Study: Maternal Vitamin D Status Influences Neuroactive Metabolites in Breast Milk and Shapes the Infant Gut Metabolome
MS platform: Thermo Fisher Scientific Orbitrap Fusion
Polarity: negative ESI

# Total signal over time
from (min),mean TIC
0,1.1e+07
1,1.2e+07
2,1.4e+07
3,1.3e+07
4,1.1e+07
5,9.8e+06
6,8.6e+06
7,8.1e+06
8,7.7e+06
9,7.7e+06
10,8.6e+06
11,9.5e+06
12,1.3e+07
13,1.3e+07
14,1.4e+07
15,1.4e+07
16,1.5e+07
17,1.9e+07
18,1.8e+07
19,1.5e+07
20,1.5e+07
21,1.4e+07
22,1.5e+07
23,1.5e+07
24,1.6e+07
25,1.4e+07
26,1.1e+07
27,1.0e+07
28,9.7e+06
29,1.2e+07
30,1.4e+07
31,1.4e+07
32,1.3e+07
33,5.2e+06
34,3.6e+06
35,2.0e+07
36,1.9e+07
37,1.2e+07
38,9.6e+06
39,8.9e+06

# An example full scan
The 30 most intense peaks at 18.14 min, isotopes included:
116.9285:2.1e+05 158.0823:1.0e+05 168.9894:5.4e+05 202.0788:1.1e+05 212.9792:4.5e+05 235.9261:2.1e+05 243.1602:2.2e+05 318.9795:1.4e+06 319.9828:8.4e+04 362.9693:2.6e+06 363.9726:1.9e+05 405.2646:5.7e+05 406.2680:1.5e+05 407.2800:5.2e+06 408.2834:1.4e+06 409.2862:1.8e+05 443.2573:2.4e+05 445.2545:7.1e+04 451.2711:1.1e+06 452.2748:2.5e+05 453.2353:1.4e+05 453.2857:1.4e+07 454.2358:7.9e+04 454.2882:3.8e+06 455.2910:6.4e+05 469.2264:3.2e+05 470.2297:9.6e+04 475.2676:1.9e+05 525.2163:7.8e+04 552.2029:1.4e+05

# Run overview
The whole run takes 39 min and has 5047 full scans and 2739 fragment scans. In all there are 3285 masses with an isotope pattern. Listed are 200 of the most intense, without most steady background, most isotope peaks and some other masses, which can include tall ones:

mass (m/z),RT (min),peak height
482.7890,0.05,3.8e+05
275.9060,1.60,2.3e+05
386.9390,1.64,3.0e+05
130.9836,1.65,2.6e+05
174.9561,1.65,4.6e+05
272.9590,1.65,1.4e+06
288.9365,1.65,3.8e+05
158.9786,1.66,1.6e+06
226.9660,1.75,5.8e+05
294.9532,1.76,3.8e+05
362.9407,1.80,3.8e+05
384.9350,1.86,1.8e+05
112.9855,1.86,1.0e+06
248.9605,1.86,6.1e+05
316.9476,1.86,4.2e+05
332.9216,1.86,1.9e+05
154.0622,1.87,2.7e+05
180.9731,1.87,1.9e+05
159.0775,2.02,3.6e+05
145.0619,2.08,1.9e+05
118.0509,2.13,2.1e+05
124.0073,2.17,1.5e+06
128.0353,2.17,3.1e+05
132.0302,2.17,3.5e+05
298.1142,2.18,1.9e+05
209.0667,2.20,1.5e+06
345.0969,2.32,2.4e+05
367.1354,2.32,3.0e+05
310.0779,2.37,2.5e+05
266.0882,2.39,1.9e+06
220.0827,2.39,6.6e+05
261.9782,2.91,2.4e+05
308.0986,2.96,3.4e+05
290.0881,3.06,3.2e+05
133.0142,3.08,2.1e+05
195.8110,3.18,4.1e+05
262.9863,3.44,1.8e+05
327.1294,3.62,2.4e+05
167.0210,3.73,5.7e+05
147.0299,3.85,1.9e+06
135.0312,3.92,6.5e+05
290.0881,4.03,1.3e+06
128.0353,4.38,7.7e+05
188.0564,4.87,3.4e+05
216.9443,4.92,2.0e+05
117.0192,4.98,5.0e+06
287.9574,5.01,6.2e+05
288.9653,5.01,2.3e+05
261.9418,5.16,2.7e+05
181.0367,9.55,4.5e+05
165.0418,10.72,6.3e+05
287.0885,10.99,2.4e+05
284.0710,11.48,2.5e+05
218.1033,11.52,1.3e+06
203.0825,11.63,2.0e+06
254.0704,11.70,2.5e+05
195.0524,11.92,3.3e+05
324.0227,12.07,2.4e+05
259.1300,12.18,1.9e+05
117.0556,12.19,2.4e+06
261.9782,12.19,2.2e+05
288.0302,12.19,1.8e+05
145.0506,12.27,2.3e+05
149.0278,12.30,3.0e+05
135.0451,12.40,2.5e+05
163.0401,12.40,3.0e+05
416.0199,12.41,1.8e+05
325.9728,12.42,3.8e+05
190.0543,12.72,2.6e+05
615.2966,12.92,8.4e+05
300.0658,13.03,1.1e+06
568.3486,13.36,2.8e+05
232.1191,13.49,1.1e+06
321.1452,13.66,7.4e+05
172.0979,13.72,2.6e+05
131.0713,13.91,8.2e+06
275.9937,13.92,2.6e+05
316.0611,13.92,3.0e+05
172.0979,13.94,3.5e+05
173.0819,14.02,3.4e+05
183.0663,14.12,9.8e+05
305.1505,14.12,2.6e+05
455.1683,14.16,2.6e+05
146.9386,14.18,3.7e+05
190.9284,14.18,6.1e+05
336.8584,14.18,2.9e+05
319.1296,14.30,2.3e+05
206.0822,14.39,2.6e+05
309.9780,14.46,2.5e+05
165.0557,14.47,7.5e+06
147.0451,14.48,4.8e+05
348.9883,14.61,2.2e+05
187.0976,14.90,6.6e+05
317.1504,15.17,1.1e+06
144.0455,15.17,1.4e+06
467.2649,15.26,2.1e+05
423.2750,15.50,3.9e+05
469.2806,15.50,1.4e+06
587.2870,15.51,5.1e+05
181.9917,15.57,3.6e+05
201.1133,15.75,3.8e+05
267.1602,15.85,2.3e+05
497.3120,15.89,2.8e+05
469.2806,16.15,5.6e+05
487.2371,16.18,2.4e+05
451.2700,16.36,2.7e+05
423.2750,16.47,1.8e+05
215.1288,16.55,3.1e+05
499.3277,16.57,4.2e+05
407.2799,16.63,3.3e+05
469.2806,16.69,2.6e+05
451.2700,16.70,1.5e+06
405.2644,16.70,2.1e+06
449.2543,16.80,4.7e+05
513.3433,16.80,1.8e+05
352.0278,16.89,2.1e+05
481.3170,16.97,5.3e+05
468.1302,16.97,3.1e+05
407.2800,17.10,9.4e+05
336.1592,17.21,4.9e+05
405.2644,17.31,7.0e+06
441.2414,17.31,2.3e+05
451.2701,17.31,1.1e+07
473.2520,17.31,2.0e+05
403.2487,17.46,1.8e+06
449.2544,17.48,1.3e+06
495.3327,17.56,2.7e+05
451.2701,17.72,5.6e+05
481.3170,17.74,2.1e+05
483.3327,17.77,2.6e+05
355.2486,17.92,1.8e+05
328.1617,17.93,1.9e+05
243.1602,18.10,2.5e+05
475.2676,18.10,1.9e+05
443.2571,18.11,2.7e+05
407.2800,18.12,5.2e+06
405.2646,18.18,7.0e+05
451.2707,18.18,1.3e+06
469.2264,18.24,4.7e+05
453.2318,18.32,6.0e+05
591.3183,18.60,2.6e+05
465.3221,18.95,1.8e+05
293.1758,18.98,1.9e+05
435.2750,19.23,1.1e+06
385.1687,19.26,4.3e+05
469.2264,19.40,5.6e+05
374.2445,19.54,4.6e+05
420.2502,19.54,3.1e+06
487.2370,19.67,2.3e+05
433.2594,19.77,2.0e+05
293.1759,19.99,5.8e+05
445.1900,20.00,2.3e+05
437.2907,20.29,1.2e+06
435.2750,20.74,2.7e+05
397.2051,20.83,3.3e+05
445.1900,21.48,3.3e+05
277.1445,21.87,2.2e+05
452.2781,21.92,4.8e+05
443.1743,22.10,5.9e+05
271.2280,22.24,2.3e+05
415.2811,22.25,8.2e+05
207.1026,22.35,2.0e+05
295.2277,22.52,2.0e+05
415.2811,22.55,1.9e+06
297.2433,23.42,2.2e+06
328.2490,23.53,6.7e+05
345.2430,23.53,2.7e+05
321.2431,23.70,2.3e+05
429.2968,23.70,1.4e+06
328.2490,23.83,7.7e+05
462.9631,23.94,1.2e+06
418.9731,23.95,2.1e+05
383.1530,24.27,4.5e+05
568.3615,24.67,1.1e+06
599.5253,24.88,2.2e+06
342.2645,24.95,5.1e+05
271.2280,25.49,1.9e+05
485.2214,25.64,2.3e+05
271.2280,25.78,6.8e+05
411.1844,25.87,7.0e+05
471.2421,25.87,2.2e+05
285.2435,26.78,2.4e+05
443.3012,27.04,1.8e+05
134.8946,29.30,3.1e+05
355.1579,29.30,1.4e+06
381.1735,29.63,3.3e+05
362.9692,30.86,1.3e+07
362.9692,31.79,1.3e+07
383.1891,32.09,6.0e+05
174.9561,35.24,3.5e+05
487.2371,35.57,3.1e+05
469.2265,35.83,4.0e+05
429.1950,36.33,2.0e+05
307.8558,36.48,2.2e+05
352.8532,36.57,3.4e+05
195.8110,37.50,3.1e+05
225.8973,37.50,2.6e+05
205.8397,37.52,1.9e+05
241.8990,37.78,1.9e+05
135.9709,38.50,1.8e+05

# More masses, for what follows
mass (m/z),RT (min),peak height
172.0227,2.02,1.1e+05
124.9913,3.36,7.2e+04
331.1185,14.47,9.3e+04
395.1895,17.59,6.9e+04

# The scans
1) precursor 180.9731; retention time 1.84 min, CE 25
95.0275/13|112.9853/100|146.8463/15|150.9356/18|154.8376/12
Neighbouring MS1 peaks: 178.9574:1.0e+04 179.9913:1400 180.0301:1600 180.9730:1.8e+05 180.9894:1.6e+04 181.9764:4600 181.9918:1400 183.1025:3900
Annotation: [M-H+HCOONa]- of C2HF3O2, probably Trifluoroacetic acid, O=C(O)C(F)(F)F. Another ion of the same compound would help confirm this. Confidence 0.76.
Peak assignments: m/z 112.9853 C2F3O2- loss of CHNaO2

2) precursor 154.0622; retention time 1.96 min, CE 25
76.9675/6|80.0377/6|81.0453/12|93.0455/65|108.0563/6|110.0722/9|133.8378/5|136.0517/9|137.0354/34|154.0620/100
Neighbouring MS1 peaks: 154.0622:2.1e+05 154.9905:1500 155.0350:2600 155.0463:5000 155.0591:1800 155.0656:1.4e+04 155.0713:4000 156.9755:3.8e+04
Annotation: Putatively histidine (C6H9N3O2, [M-H]-): NC(Cc1cnc[nH]1)C(=O)O. Belongs to Organic acids and derivatives > Carboxylic acids and derivatives.
Peak assignments: m/z 154.0620 C6H8N3O2- precursor; m/z 137.0354 C6H5N2O2- loss of NH3; m/z 136.0517 C6H6N3O- loss of H2O; m/z 110.0722 C5H8N3- loss of CO2; m/z 108.0563 C5H6N3- loss of CH2O2; m/z 93.0455 C5H5N2- loss of CH3NO2; m/z 81.0453 C4H5N2- loss of C2H3NO2

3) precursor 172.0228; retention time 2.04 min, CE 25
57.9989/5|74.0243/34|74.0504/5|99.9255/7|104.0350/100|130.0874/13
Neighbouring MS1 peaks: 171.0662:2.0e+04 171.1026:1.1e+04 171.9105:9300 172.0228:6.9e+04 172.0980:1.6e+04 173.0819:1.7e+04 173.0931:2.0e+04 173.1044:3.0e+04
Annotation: [M-H+HCOONa]- of C3H7NO3; best candidate, uncertain: SERINE, NC(CO)C(=O)O. Another ion of the same compound would help confirm this. Confidence 0.56.
Peak assignments: m/z 104.0350 C3H6NO3- loss of CHNaO2; m/z 74.0243 C2H4NO2- loss of C2H3NaO3

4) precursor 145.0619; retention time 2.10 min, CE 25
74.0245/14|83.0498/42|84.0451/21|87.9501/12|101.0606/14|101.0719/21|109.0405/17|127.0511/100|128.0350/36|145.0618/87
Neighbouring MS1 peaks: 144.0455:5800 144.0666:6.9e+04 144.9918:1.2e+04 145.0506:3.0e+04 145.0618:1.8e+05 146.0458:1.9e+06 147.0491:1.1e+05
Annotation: [M-H]- of C5H10N2O3, probably Glutamine, NC(=O)CCC(N)C(=O)O. Confidence 0.81. Class: Carboxylic acids and derivatives.
Structure candidates for C5H10N2O3 [M-H]-, most likely first: Glutamine, NC(=O)CCC(N)C(=O)O (81%); not listed (19%)
Peak assignments: m/z 145.0618 C5H9N2O3- precursor; m/z 128.0350 C5H6NO3- loss of NH3; m/z 127.0511 C5H7N2O2- loss of H2O; m/z 109.0405 C5H5N2O- loss of 2 H2O; m/z 101.0719 C4H9N2O- loss of CO2; m/z 84.0451 C4H6NO- loss of CH3NO2; m/z 74.0245 C2H4NO2- glycinate

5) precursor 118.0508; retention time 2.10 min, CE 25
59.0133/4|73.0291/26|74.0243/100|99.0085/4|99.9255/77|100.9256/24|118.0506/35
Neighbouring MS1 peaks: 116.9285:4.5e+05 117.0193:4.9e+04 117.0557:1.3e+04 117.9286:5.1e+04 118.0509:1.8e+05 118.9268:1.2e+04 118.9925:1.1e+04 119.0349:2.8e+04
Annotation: Tentatively threonine, CC(O)C(N)C(=O)O or a related isomer (C4H9NO3, [M-H]-). Confidence 0.53.
Structure candidates for C4H9NO3 [M-H]-, most likely first: threonine, CC(O)C(N)C(=O)O (46%); 2,3-dihydroxybutanamide, CC(O)C(O)C(N)=O (8%); not listed (46%)
Peak assignments: m/z 118.0506 C4H8NO3- precursor; m/z 74.0243 C2H4NO2- loss of C2H4O; m/z 73.0291 C3H5O2- loss of CH3NO

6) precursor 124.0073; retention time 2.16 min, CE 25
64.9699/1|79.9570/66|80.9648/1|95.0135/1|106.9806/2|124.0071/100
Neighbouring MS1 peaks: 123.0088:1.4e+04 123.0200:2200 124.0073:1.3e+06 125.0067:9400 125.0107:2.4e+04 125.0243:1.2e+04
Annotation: Taurine, NCCS(=O)(=O)O; C2H7NO3S, [M-H]-. No standard was run. Confidence 0.93.
Structure candidates for C2H7NO3S [M-H]-, most likely first: Taurine, NCCS(=O)(=O)O (93%); not listed (7%)

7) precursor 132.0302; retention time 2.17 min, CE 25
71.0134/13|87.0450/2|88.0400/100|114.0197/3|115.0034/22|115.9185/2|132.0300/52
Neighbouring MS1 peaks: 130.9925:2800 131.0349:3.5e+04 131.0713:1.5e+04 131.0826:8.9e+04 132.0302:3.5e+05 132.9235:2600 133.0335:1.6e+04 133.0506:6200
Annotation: Aspartic acid, NC(CC(=O)O)C(=O)O; C4H7NO4, [M-H]-. No standard was run. Confidence 0.97. Class: Carboxylic acids and derivatives.
Structure candidates for C4H7NO4 [M-H]-, most likely first: Aspartic acid, NC(CC(=O)O)C(=O)O (97%); not listed (3%)
Peak assignments: m/z 132.0300 C4H6NO4- precursor; m/z 115.0034 C4H3O4- loss of NH3; m/z 88.0400 C3H6NO2- loss of CO2; m/z 71.0134 C3H3O2- loss of CH3NO2

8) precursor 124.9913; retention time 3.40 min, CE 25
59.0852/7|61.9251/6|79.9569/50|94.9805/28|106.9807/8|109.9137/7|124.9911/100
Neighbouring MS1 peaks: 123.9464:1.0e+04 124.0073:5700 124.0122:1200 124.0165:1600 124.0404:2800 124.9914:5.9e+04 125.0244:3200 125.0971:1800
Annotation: [M-H]- of C2H6O4S, probably Isethionic acid, O=S(=O)(O)CCO. Confidence 0.86. Class: Organic sulfonic acids and derivatives.
Structure candidates for C2H6O4S [M-H]-, most likely first: Isethionic acid, O=S(=O)(O)CCO (86%); not listed (14%)
Peak assignments: m/z 124.9911 C2H5O4S- precursor; m/z 106.9807 C2H3O3S- loss of H2O; m/z 94.9805 CH3O3S- loss of CH2O

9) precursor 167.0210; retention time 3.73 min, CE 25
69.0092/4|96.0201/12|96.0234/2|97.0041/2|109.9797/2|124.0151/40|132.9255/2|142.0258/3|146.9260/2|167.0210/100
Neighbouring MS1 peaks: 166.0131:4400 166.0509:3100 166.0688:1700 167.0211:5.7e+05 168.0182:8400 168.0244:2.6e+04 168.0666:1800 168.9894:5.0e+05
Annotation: Uric acid, C5H4N4O3, [M-H]-, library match (level 2). SMILES O=c1[nH]c(=O)c2[nH]c(=O)[nH]c2[nH]1.
Peak assignments: m/z 167.0210 C5H3N4O3- precursor; m/z 124.0151 C4H2N3O2- loss of HNCO; m/z 97.0041 C3HN2O2- loss of C2H2N2O; m/z 96.0201 C3H2N3O- loss of C2HNO2; m/z 69.0092 C2HN2O- loss of C3H2N2O2

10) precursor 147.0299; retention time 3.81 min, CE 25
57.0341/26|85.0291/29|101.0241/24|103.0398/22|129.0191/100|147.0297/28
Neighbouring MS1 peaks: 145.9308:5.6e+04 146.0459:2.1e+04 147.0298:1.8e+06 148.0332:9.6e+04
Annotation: Putatively 2-Hydroxyglutaric acid (C5H8O5, [M-H]-): O=C(O)CCC(O)C(=O)O The isomer 3-Hydroxyglutaric acid (O=C(O)CC(O)CC(=O)O) fits about as well. Compound class: Organic acids and derivatives / Hydroxy acids and derivatives.
Peak assignments: m/z 147.0297 C5H7O5- precursor; m/z 129.0191 C5H5O4- loss of H2O; m/z 103.0398 C4H7O3- loss of CO2; m/z 101.0241 C4H5O3- loss of CH2O2; m/z 85.0291 C4H5O2- loss of CH2O3; m/z 57.0341 C3H5O- loss of C2H2O4

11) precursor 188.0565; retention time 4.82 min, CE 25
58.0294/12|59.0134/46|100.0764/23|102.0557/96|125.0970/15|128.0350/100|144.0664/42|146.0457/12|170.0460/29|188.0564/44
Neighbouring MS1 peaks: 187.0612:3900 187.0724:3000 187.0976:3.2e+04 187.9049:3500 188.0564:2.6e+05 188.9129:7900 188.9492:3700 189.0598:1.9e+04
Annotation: C7H11NO5, seen as [M-H]-. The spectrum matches N-acetyl-dl-glutamic acid, CC(O)=NC(CCC(=O)O)C(=O)O (MSI level 2).
Peak assignments: m/z 188.0564 C7H10NO5- precursor; m/z 170.0460 C7H8NO4- loss of H2O; m/z 146.0457 C5H8NO4- loss of C2H2O; m/z 144.0664 C6H10NO3- loss of CO2; m/z 128.0350 C5H6NO3- loss of C2H4O2; m/z 102.0557 C4H8NO2- loss of C3H2O3; m/z 100.0764 C5H10NO- loss of C2O4; m/z 59.0134 C2H3O2- acetate or sugar cross-ring ion; m/z 58.0294 C2H4NO-

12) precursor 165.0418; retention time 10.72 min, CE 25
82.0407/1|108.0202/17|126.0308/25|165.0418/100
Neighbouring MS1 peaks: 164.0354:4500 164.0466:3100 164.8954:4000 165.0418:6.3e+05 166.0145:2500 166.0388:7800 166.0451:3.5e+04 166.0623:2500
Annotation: Likely 1-Methylxanthine, Cn1c(=O)[nH]c2nc[nH]c2c1=O or a close isomer (C6H6N4O2, [M-H]-). Confidence 0.84. Class: Imidazopyrimidines.
Structure candidates for C6H6N4O2 [M-H]-, most likely first: 1-Methylxanthine, Cn1c(=O)[nH]c2nc[nH]c2c1=O (49%); 4,5-dihydro-1H-imidazo[4,5-e][1,4]diazepine-6,8-dione, O=C1CNc2nc[nH]c2C(=O)N1 (6%); 1-methyl-7,9-dihydropurine-6,8-dione, Cn1cnc2[nH]c(=O)[nH]c2c1=O (4%); not listed (41%)
Peak assignments: m/z 165.0418 C6H5N4O2- precursor; m/z 126.0308 C4H4N3O2- loss of C2HN; m/z 108.0202 C4H2N3O- loss of C2H3NO; m/z 82.0407 C3H4N3- loss of C3HNO2

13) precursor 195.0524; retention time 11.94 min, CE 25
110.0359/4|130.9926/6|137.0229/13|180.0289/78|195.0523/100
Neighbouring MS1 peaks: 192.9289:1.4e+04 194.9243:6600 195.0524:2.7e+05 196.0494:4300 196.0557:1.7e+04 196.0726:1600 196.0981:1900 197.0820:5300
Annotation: [M-H]- of C7H8N4O3; best candidate, uncertain: 1,7-dimethyluric acid, Cn1c(=O)[nH]c2[nH]c(=O)n(C)c2c1=O. Confidence 0.58. Class: Imidazopyrimidines.
Structure candidates for C7H8N4O3 [M-H]-, most likely first: 1,7-dimethyluric acid, Cn1c(=O)[nH]c2[nH]c(=O)n(C)c2c1=O (58%); 6,8-dihydroxy-3,7-dimethylpurin-2-one, Cn1c(=O)[nH]c(=O)c2c1[nH]c(=O)n2C (7%); 1,3-dimethyluric acid, Cn1c(=O)c2[nH]c(=O)[nH]c2n(C)c1=O (5%); not listed (30%)
Peak assignments: m/z 195.0523 C7H7N4O3- precursor; m/z 180.0289 C6H4N4O3-•; m/z 137.0229 C5H3N3O2-•; m/z 110.0359 C4H4N3O- loss of C3H3NO2

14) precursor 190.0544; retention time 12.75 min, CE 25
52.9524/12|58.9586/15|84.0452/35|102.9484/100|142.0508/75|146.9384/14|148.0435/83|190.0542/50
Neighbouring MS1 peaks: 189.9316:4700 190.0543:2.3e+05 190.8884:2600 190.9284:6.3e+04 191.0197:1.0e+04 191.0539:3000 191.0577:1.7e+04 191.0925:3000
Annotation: N-acetyl-dl-methionine, CSCCC(NC(C)=O)C(=O)O; C7H13NO3S, [M-H]-. No standard was run. Confidence 0.93. Class: Carboxylic acids and derivatives.
Structure candidates for C7H13NO3S [M-H]-, most likely first: N-acetyl-dl-methionine, CSCCC(NC(C)=O)C(=O)O (93%); not listed (7%)
Peak assignments: m/z 190.0542 C7H12NO3S- precursor; m/z 148.0435 C5H10NO2S- loss of C2H2O; m/z 142.0508 C6H8NO3- loss of CH4S; m/z 84.0452 C4H6NO-

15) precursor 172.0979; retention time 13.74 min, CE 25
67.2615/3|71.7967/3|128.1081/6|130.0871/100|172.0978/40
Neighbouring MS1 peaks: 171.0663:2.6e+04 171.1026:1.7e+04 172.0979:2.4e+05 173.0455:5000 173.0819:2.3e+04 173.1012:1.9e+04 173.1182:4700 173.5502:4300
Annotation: Tentatively N-acetyl-l-leucine, CC(=O)NC(CC(C)C)C(=O)O or a related isomer (C8H15NO3, [M-H]-). Confidence 0.52. Class: Carboxylic acids and derivatives.
Peak assignments: m/z 172.0978 C8H14NO3- precursor; m/z 130.0871 C6H12NO2- loss of C2H2O; m/z 128.1081 C7H14NO- loss of CO2

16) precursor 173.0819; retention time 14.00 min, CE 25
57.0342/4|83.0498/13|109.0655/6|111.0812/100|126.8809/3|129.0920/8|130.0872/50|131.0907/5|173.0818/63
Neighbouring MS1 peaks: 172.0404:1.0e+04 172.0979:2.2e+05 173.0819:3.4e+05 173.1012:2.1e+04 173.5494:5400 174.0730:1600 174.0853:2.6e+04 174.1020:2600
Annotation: [M-H]- of C8H14O4; best candidate, uncertain: Suberic acid, O=C(O)CCCCCCC(=O)O. Confidence 0.61.
Structure candidates for C8H14O4 [M-H]-, most likely first: Suberic acid, O=C(O)CCCCCCC(=O)O (61%); not listed (39%)
Peak assignments: m/z 173.0818 C8H13O4- precursor; m/z 129.0920 C7H13O2- loss of CO2; m/z 111.0812 C7H11O- loss of CH2O3; m/z 109.0655 C7H9O- loss of CH2O2 + H2O; m/z 83.0498 C5H7O- loss of C3H6O3; m/z 57.0342 C3H5O-

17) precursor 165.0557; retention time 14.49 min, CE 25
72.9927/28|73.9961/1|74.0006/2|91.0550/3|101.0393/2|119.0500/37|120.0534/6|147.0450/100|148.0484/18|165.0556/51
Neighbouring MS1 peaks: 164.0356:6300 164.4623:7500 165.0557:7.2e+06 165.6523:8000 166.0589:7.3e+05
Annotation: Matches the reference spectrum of 3-phenyllactic acid. Formula C9H10O3, ion [M-H]-, structure O=C(O)C(O)Cc1ccccc1.
Peak assignments: m/z 165.0556 C9H9O3- precursor; m/z 147.0450 C9H7O2- loss of H2O; m/z 119.0500 C8H7O- loss of CH2O2; m/z 91.0550 C7H7- loss of C2H2O3; m/z 72.9927 C2HO3- loss of C7H8

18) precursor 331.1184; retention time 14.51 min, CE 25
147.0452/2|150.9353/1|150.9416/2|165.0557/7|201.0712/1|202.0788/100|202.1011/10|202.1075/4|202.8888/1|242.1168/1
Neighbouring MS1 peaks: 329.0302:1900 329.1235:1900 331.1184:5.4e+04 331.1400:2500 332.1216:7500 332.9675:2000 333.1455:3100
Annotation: [2M-H]- of C9H10O3, probably 3-phenyllactic acid, O=C(O)C(O)Cc1ccccc1. Another ion of the same compound would help confirm this. Confidence 0.87.
Peak assignments: m/z 165.0557 C9H9O3-

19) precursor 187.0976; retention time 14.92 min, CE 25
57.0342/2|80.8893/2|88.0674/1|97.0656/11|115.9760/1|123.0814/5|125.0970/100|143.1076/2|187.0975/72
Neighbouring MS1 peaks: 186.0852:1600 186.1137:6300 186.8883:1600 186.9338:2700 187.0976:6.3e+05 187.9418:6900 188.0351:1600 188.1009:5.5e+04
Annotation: Putatively Azelaic acid (C9H16O4, [M-H]-): O=C(O)CCCCCCCC(=O)O Shorthand FA 9:1;O2. Class: Lipids and lipid-like molecules > Fatty Acyls.
Peak assignments: m/z 187.0975 C9H15O4- precursor; m/z 143.1076 C8H15O2- loss of CO2; m/z 125.0970 C8H13O- loss of CH2O3; m/z 123.0814 C8H11O- loss of CH2O2 + H2O; m/z 97.0656 C6H9O- loss of C3H6O3; m/z 57.0342 C3H5O-

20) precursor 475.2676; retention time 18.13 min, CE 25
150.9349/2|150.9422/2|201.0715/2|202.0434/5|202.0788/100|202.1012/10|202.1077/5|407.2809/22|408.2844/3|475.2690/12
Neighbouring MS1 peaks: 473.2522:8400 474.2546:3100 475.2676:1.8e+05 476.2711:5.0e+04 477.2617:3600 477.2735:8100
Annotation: Tentatively cholic acid, CC(CCC(=O)O)C1CCC2C3C(O)CC4CC(O)CCC4(C)C3CC(O)C12C or a related isomer (C24H40O5, [M-H+HCOONa]-). Another ion of the same compound would help confirm this. Confidence 0.69.
Peak assignments: m/z 475.2690 C25H40NaO7- precursor; m/z 407.2809 C24H39O5- loss of CHNaO2

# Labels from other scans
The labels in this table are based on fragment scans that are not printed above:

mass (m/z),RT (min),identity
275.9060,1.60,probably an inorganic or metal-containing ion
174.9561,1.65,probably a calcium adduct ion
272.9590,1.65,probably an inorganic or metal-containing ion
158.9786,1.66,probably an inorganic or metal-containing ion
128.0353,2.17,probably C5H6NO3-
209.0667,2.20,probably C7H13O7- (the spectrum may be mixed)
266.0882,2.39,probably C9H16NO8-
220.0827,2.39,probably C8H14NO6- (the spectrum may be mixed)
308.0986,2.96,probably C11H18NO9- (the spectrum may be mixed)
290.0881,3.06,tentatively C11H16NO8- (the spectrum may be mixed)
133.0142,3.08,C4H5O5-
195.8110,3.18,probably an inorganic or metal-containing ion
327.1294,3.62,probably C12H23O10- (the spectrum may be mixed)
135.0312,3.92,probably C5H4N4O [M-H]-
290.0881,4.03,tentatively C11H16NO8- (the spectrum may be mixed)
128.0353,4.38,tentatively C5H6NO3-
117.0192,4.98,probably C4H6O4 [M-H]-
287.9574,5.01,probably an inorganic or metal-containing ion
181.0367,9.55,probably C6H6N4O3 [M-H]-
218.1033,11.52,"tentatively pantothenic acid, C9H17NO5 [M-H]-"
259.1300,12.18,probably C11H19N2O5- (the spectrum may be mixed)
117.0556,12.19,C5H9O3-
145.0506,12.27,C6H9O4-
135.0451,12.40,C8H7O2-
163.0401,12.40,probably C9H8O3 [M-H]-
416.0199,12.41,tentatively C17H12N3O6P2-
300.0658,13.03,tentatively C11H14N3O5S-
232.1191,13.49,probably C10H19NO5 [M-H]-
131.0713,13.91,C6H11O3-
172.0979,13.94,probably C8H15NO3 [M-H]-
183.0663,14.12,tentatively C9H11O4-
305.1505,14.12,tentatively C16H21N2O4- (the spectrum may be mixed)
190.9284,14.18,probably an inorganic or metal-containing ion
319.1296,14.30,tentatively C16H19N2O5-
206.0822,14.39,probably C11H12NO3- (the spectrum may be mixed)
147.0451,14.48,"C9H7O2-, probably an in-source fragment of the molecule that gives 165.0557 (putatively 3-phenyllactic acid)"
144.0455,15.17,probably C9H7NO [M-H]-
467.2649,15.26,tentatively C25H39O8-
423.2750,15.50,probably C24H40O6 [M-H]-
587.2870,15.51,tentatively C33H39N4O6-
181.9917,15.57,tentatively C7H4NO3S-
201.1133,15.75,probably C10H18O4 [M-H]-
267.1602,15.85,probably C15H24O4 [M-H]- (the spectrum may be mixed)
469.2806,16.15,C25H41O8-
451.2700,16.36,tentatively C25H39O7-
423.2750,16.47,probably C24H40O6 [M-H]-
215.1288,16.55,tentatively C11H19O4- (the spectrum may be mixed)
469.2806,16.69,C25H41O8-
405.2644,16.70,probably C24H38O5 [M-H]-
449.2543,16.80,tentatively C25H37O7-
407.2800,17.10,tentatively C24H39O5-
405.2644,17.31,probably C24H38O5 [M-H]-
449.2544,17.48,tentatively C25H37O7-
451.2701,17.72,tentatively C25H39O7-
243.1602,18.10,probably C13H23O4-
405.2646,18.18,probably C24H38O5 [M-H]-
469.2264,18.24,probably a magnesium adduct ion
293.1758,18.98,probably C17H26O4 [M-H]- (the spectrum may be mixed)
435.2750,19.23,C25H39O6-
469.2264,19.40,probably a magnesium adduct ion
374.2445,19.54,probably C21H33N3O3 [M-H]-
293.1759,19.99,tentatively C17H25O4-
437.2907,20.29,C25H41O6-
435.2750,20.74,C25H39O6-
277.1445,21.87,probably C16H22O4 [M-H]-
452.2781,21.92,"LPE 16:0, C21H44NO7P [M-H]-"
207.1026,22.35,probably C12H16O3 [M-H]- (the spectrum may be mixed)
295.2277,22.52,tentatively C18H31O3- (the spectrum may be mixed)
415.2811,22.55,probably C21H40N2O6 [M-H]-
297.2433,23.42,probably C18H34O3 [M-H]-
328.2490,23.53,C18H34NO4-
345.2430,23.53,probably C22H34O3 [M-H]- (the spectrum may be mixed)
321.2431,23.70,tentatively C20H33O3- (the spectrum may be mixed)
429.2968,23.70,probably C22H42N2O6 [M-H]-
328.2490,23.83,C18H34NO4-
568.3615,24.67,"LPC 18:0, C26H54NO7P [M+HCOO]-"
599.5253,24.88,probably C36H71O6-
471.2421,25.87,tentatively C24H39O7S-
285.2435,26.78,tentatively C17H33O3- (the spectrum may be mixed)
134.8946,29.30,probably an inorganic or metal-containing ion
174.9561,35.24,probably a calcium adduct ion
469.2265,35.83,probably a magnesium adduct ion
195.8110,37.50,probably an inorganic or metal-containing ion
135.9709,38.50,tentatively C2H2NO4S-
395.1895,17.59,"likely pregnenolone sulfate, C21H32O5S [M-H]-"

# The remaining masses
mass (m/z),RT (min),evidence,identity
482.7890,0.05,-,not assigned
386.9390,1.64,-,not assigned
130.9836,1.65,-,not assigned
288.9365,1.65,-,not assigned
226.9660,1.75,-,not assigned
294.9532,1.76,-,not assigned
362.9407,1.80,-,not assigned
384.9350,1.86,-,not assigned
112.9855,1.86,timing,"probably [M-H]- of the molecule that gives 180.9731 (likely Trifluoroacetic acid), usually a lab contaminant"
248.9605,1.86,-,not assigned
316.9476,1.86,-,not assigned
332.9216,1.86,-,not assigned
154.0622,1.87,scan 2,"putatively histidine, C6H9N3O2 [M-H]-"
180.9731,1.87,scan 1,"likely Trifluoroacetic acid, C2HF3O2 [M-H+HCOONa]-, usually a lab contaminant"
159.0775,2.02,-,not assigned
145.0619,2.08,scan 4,"likely Glutamine, C5H10N2O3 [M-H]-"
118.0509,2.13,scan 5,"tentatively threonine or an isomer, C4H9NO3 [M-H]-"
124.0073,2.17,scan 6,"Taurine, C2H7NO3S [M-H]-"
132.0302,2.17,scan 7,"Aspartic acid, C4H7NO4 [M-H]-"
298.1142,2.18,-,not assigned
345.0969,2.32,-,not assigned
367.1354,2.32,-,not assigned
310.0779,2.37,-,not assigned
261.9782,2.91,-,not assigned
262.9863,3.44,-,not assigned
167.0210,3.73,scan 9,"putatively Uric acid, C5H4N4O3 [M-H]-"
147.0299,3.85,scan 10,"putatively 2-Hydroxyglutaric acid or an isomer, C5H8O5 [M-H]-"
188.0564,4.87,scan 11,"putatively N-acetyl-dl-glutamic acid, C7H11NO5 [M-H]-"
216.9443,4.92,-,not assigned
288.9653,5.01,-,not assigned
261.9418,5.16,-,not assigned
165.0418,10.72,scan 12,"likely 1-Methylxanthine or an isomer, C6H6N4O2 [M-H]-"
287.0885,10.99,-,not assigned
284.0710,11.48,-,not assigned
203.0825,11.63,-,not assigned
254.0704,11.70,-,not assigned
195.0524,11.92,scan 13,"tentatively 1,7-dimethyluric acid, C7H8N4O3 [M-H]-"
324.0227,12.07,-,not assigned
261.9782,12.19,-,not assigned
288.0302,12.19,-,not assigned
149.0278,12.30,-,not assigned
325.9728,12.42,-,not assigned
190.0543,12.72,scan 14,"N-acetyl-dl-methionine, C7H13NO3S [M-H]-"
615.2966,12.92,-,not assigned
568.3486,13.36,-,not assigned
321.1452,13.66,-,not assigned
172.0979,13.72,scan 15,"tentatively N-acetyl-l-leucine or an isomer, C8H15NO3 [M-H]-"
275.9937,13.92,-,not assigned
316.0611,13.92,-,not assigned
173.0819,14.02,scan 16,"tentatively Suberic acid, C8H14O4 [M-H]-"
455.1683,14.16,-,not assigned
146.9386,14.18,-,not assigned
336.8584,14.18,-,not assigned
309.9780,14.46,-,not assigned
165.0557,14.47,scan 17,"putatively 3-phenyllactic acid, C9H10O3 [M-H]-"
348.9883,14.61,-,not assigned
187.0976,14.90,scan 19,"putatively Azelaic acid, C9H16O4 [M-H]-"
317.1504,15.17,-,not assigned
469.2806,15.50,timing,probably [M+HCOO]- of the molecule that gives 423.2750 (C24H40O6)
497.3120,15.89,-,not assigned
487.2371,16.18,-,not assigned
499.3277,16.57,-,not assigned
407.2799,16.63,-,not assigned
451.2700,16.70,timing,probably [M+HCOO]- of the molecule that gives 405.2644 (C24H38O5)
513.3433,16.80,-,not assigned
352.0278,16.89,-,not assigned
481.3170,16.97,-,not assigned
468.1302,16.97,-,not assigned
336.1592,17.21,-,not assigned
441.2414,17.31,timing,probably [M+Cl]- of the molecule that gives 405.2644 (C24H38O5)
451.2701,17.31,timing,probably [M+HCOO]- of the molecule that gives 405.2644 (C24H38O5)
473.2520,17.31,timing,probably [M-H+HCOONa]- of the molecule that gives 405.2644 (C24H38O5)
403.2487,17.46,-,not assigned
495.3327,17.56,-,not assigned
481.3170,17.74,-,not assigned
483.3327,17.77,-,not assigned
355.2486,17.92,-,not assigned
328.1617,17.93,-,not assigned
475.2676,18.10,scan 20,"tentatively cholic acid or an isomer, C24H40O5 [M-H+HCOONa]-"
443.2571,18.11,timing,probably [M+Cl]- of the molecule that gives 475.2676 (tentatively cholic acid or an isomer)
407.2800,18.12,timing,probably [M-H]- of the molecule that gives 475.2676 (tentatively cholic acid or an isomer)
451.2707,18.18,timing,probably [M+HCOO]- of the molecule that gives 405.2646 (C24H38O5)
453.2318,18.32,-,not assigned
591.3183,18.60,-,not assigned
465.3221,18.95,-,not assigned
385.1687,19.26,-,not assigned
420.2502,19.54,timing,probably [M+HCOO]- of the molecule that gives 374.2445 (C21H33N3O3)
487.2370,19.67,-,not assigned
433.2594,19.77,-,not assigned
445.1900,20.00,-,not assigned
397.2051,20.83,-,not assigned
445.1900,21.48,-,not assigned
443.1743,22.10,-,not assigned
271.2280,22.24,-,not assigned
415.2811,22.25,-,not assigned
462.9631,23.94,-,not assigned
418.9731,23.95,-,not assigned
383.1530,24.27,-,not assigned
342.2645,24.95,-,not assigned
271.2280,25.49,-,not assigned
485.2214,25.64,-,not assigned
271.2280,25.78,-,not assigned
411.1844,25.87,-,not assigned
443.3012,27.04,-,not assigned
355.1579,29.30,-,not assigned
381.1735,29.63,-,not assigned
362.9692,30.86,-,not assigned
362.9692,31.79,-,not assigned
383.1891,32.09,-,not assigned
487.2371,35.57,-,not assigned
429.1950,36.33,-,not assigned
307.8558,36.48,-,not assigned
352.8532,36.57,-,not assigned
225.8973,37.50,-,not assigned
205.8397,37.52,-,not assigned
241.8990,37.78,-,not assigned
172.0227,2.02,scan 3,"tentatively SERINE, C3H7NO3 [M-H+HCOONa]-"
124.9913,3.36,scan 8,"likely Isethionic acid, C2H6O4S [M-H]-"
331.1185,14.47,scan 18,"likely 3-phenyllactic acid, C9H10O3 [2M-H]-"

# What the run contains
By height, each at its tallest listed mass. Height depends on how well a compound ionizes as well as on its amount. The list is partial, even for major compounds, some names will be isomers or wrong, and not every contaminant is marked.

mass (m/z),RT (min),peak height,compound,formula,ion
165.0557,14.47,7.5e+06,putatively 3-phenyllactic acid,C9H10O3,[M-H]-
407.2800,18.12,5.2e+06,tentatively cholic acid or an isomer,C24H40O5,probably [M-H]-
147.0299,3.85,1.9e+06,putatively 2-Hydroxyglutaric acid or an isomer,C5H8O5,[M-H]-
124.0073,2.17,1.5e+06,Taurine,C2H7NO3S,[M-H]-
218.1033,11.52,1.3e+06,tentatively pantothenic acid,C9H17NO5,[M-H]-
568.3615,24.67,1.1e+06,LPC 18:0,C26H54NO7P,[M+HCOO]-
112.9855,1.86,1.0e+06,"likely Trifluoroacetic acid, usually a lab contaminant",C2HF3O2,probably [M-H]-
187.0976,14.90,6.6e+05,putatively Azelaic acid,C9H16O4,[M-H]-
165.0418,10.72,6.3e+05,likely 1-Methylxanthine or an isomer,C6H6N4O2,[M-H]-
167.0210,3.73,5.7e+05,putatively Uric acid,C5H4N4O3,[M-H]-
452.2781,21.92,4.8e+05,LPE 16:0,C21H44NO7P,[M-H]-
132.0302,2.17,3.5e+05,Aspartic acid,C4H7NO4,[M-H]-
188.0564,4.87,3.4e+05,putatively N-acetyl-dl-glutamic acid,C7H11NO5,[M-H]-
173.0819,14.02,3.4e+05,tentatively Suberic acid,C8H14O4,[M-H]-
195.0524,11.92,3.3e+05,"tentatively 1,7-dimethyluric acid",C7H8N4O3,[M-H]-
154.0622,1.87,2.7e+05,putatively histidine,C6H9N3O2,[M-H]-
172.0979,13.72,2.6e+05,tentatively N-acetyl-l-leucine or an isomer,C8H15NO3,[M-H]-
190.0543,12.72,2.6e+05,N-acetyl-dl-methionine,C7H13NO3S,[M-H]-
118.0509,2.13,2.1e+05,tentatively threonine or an isomer,C4H9NO3,[M-H]-
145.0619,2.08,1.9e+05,likely Glutamine,C5H10N2O3,[M-H]-
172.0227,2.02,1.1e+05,tentatively SERINE,C3H7NO3,[M-H+HCOONa]-
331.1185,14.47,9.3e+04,likely 3-phenyllactic acid,C9H10O3,[2M-H]-
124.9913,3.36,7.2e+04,likely Isethionic acid,C2H6O4S,[M-H]-
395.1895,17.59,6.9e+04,likely pregnenolone sulfate,C21H32O5S,[M-H]-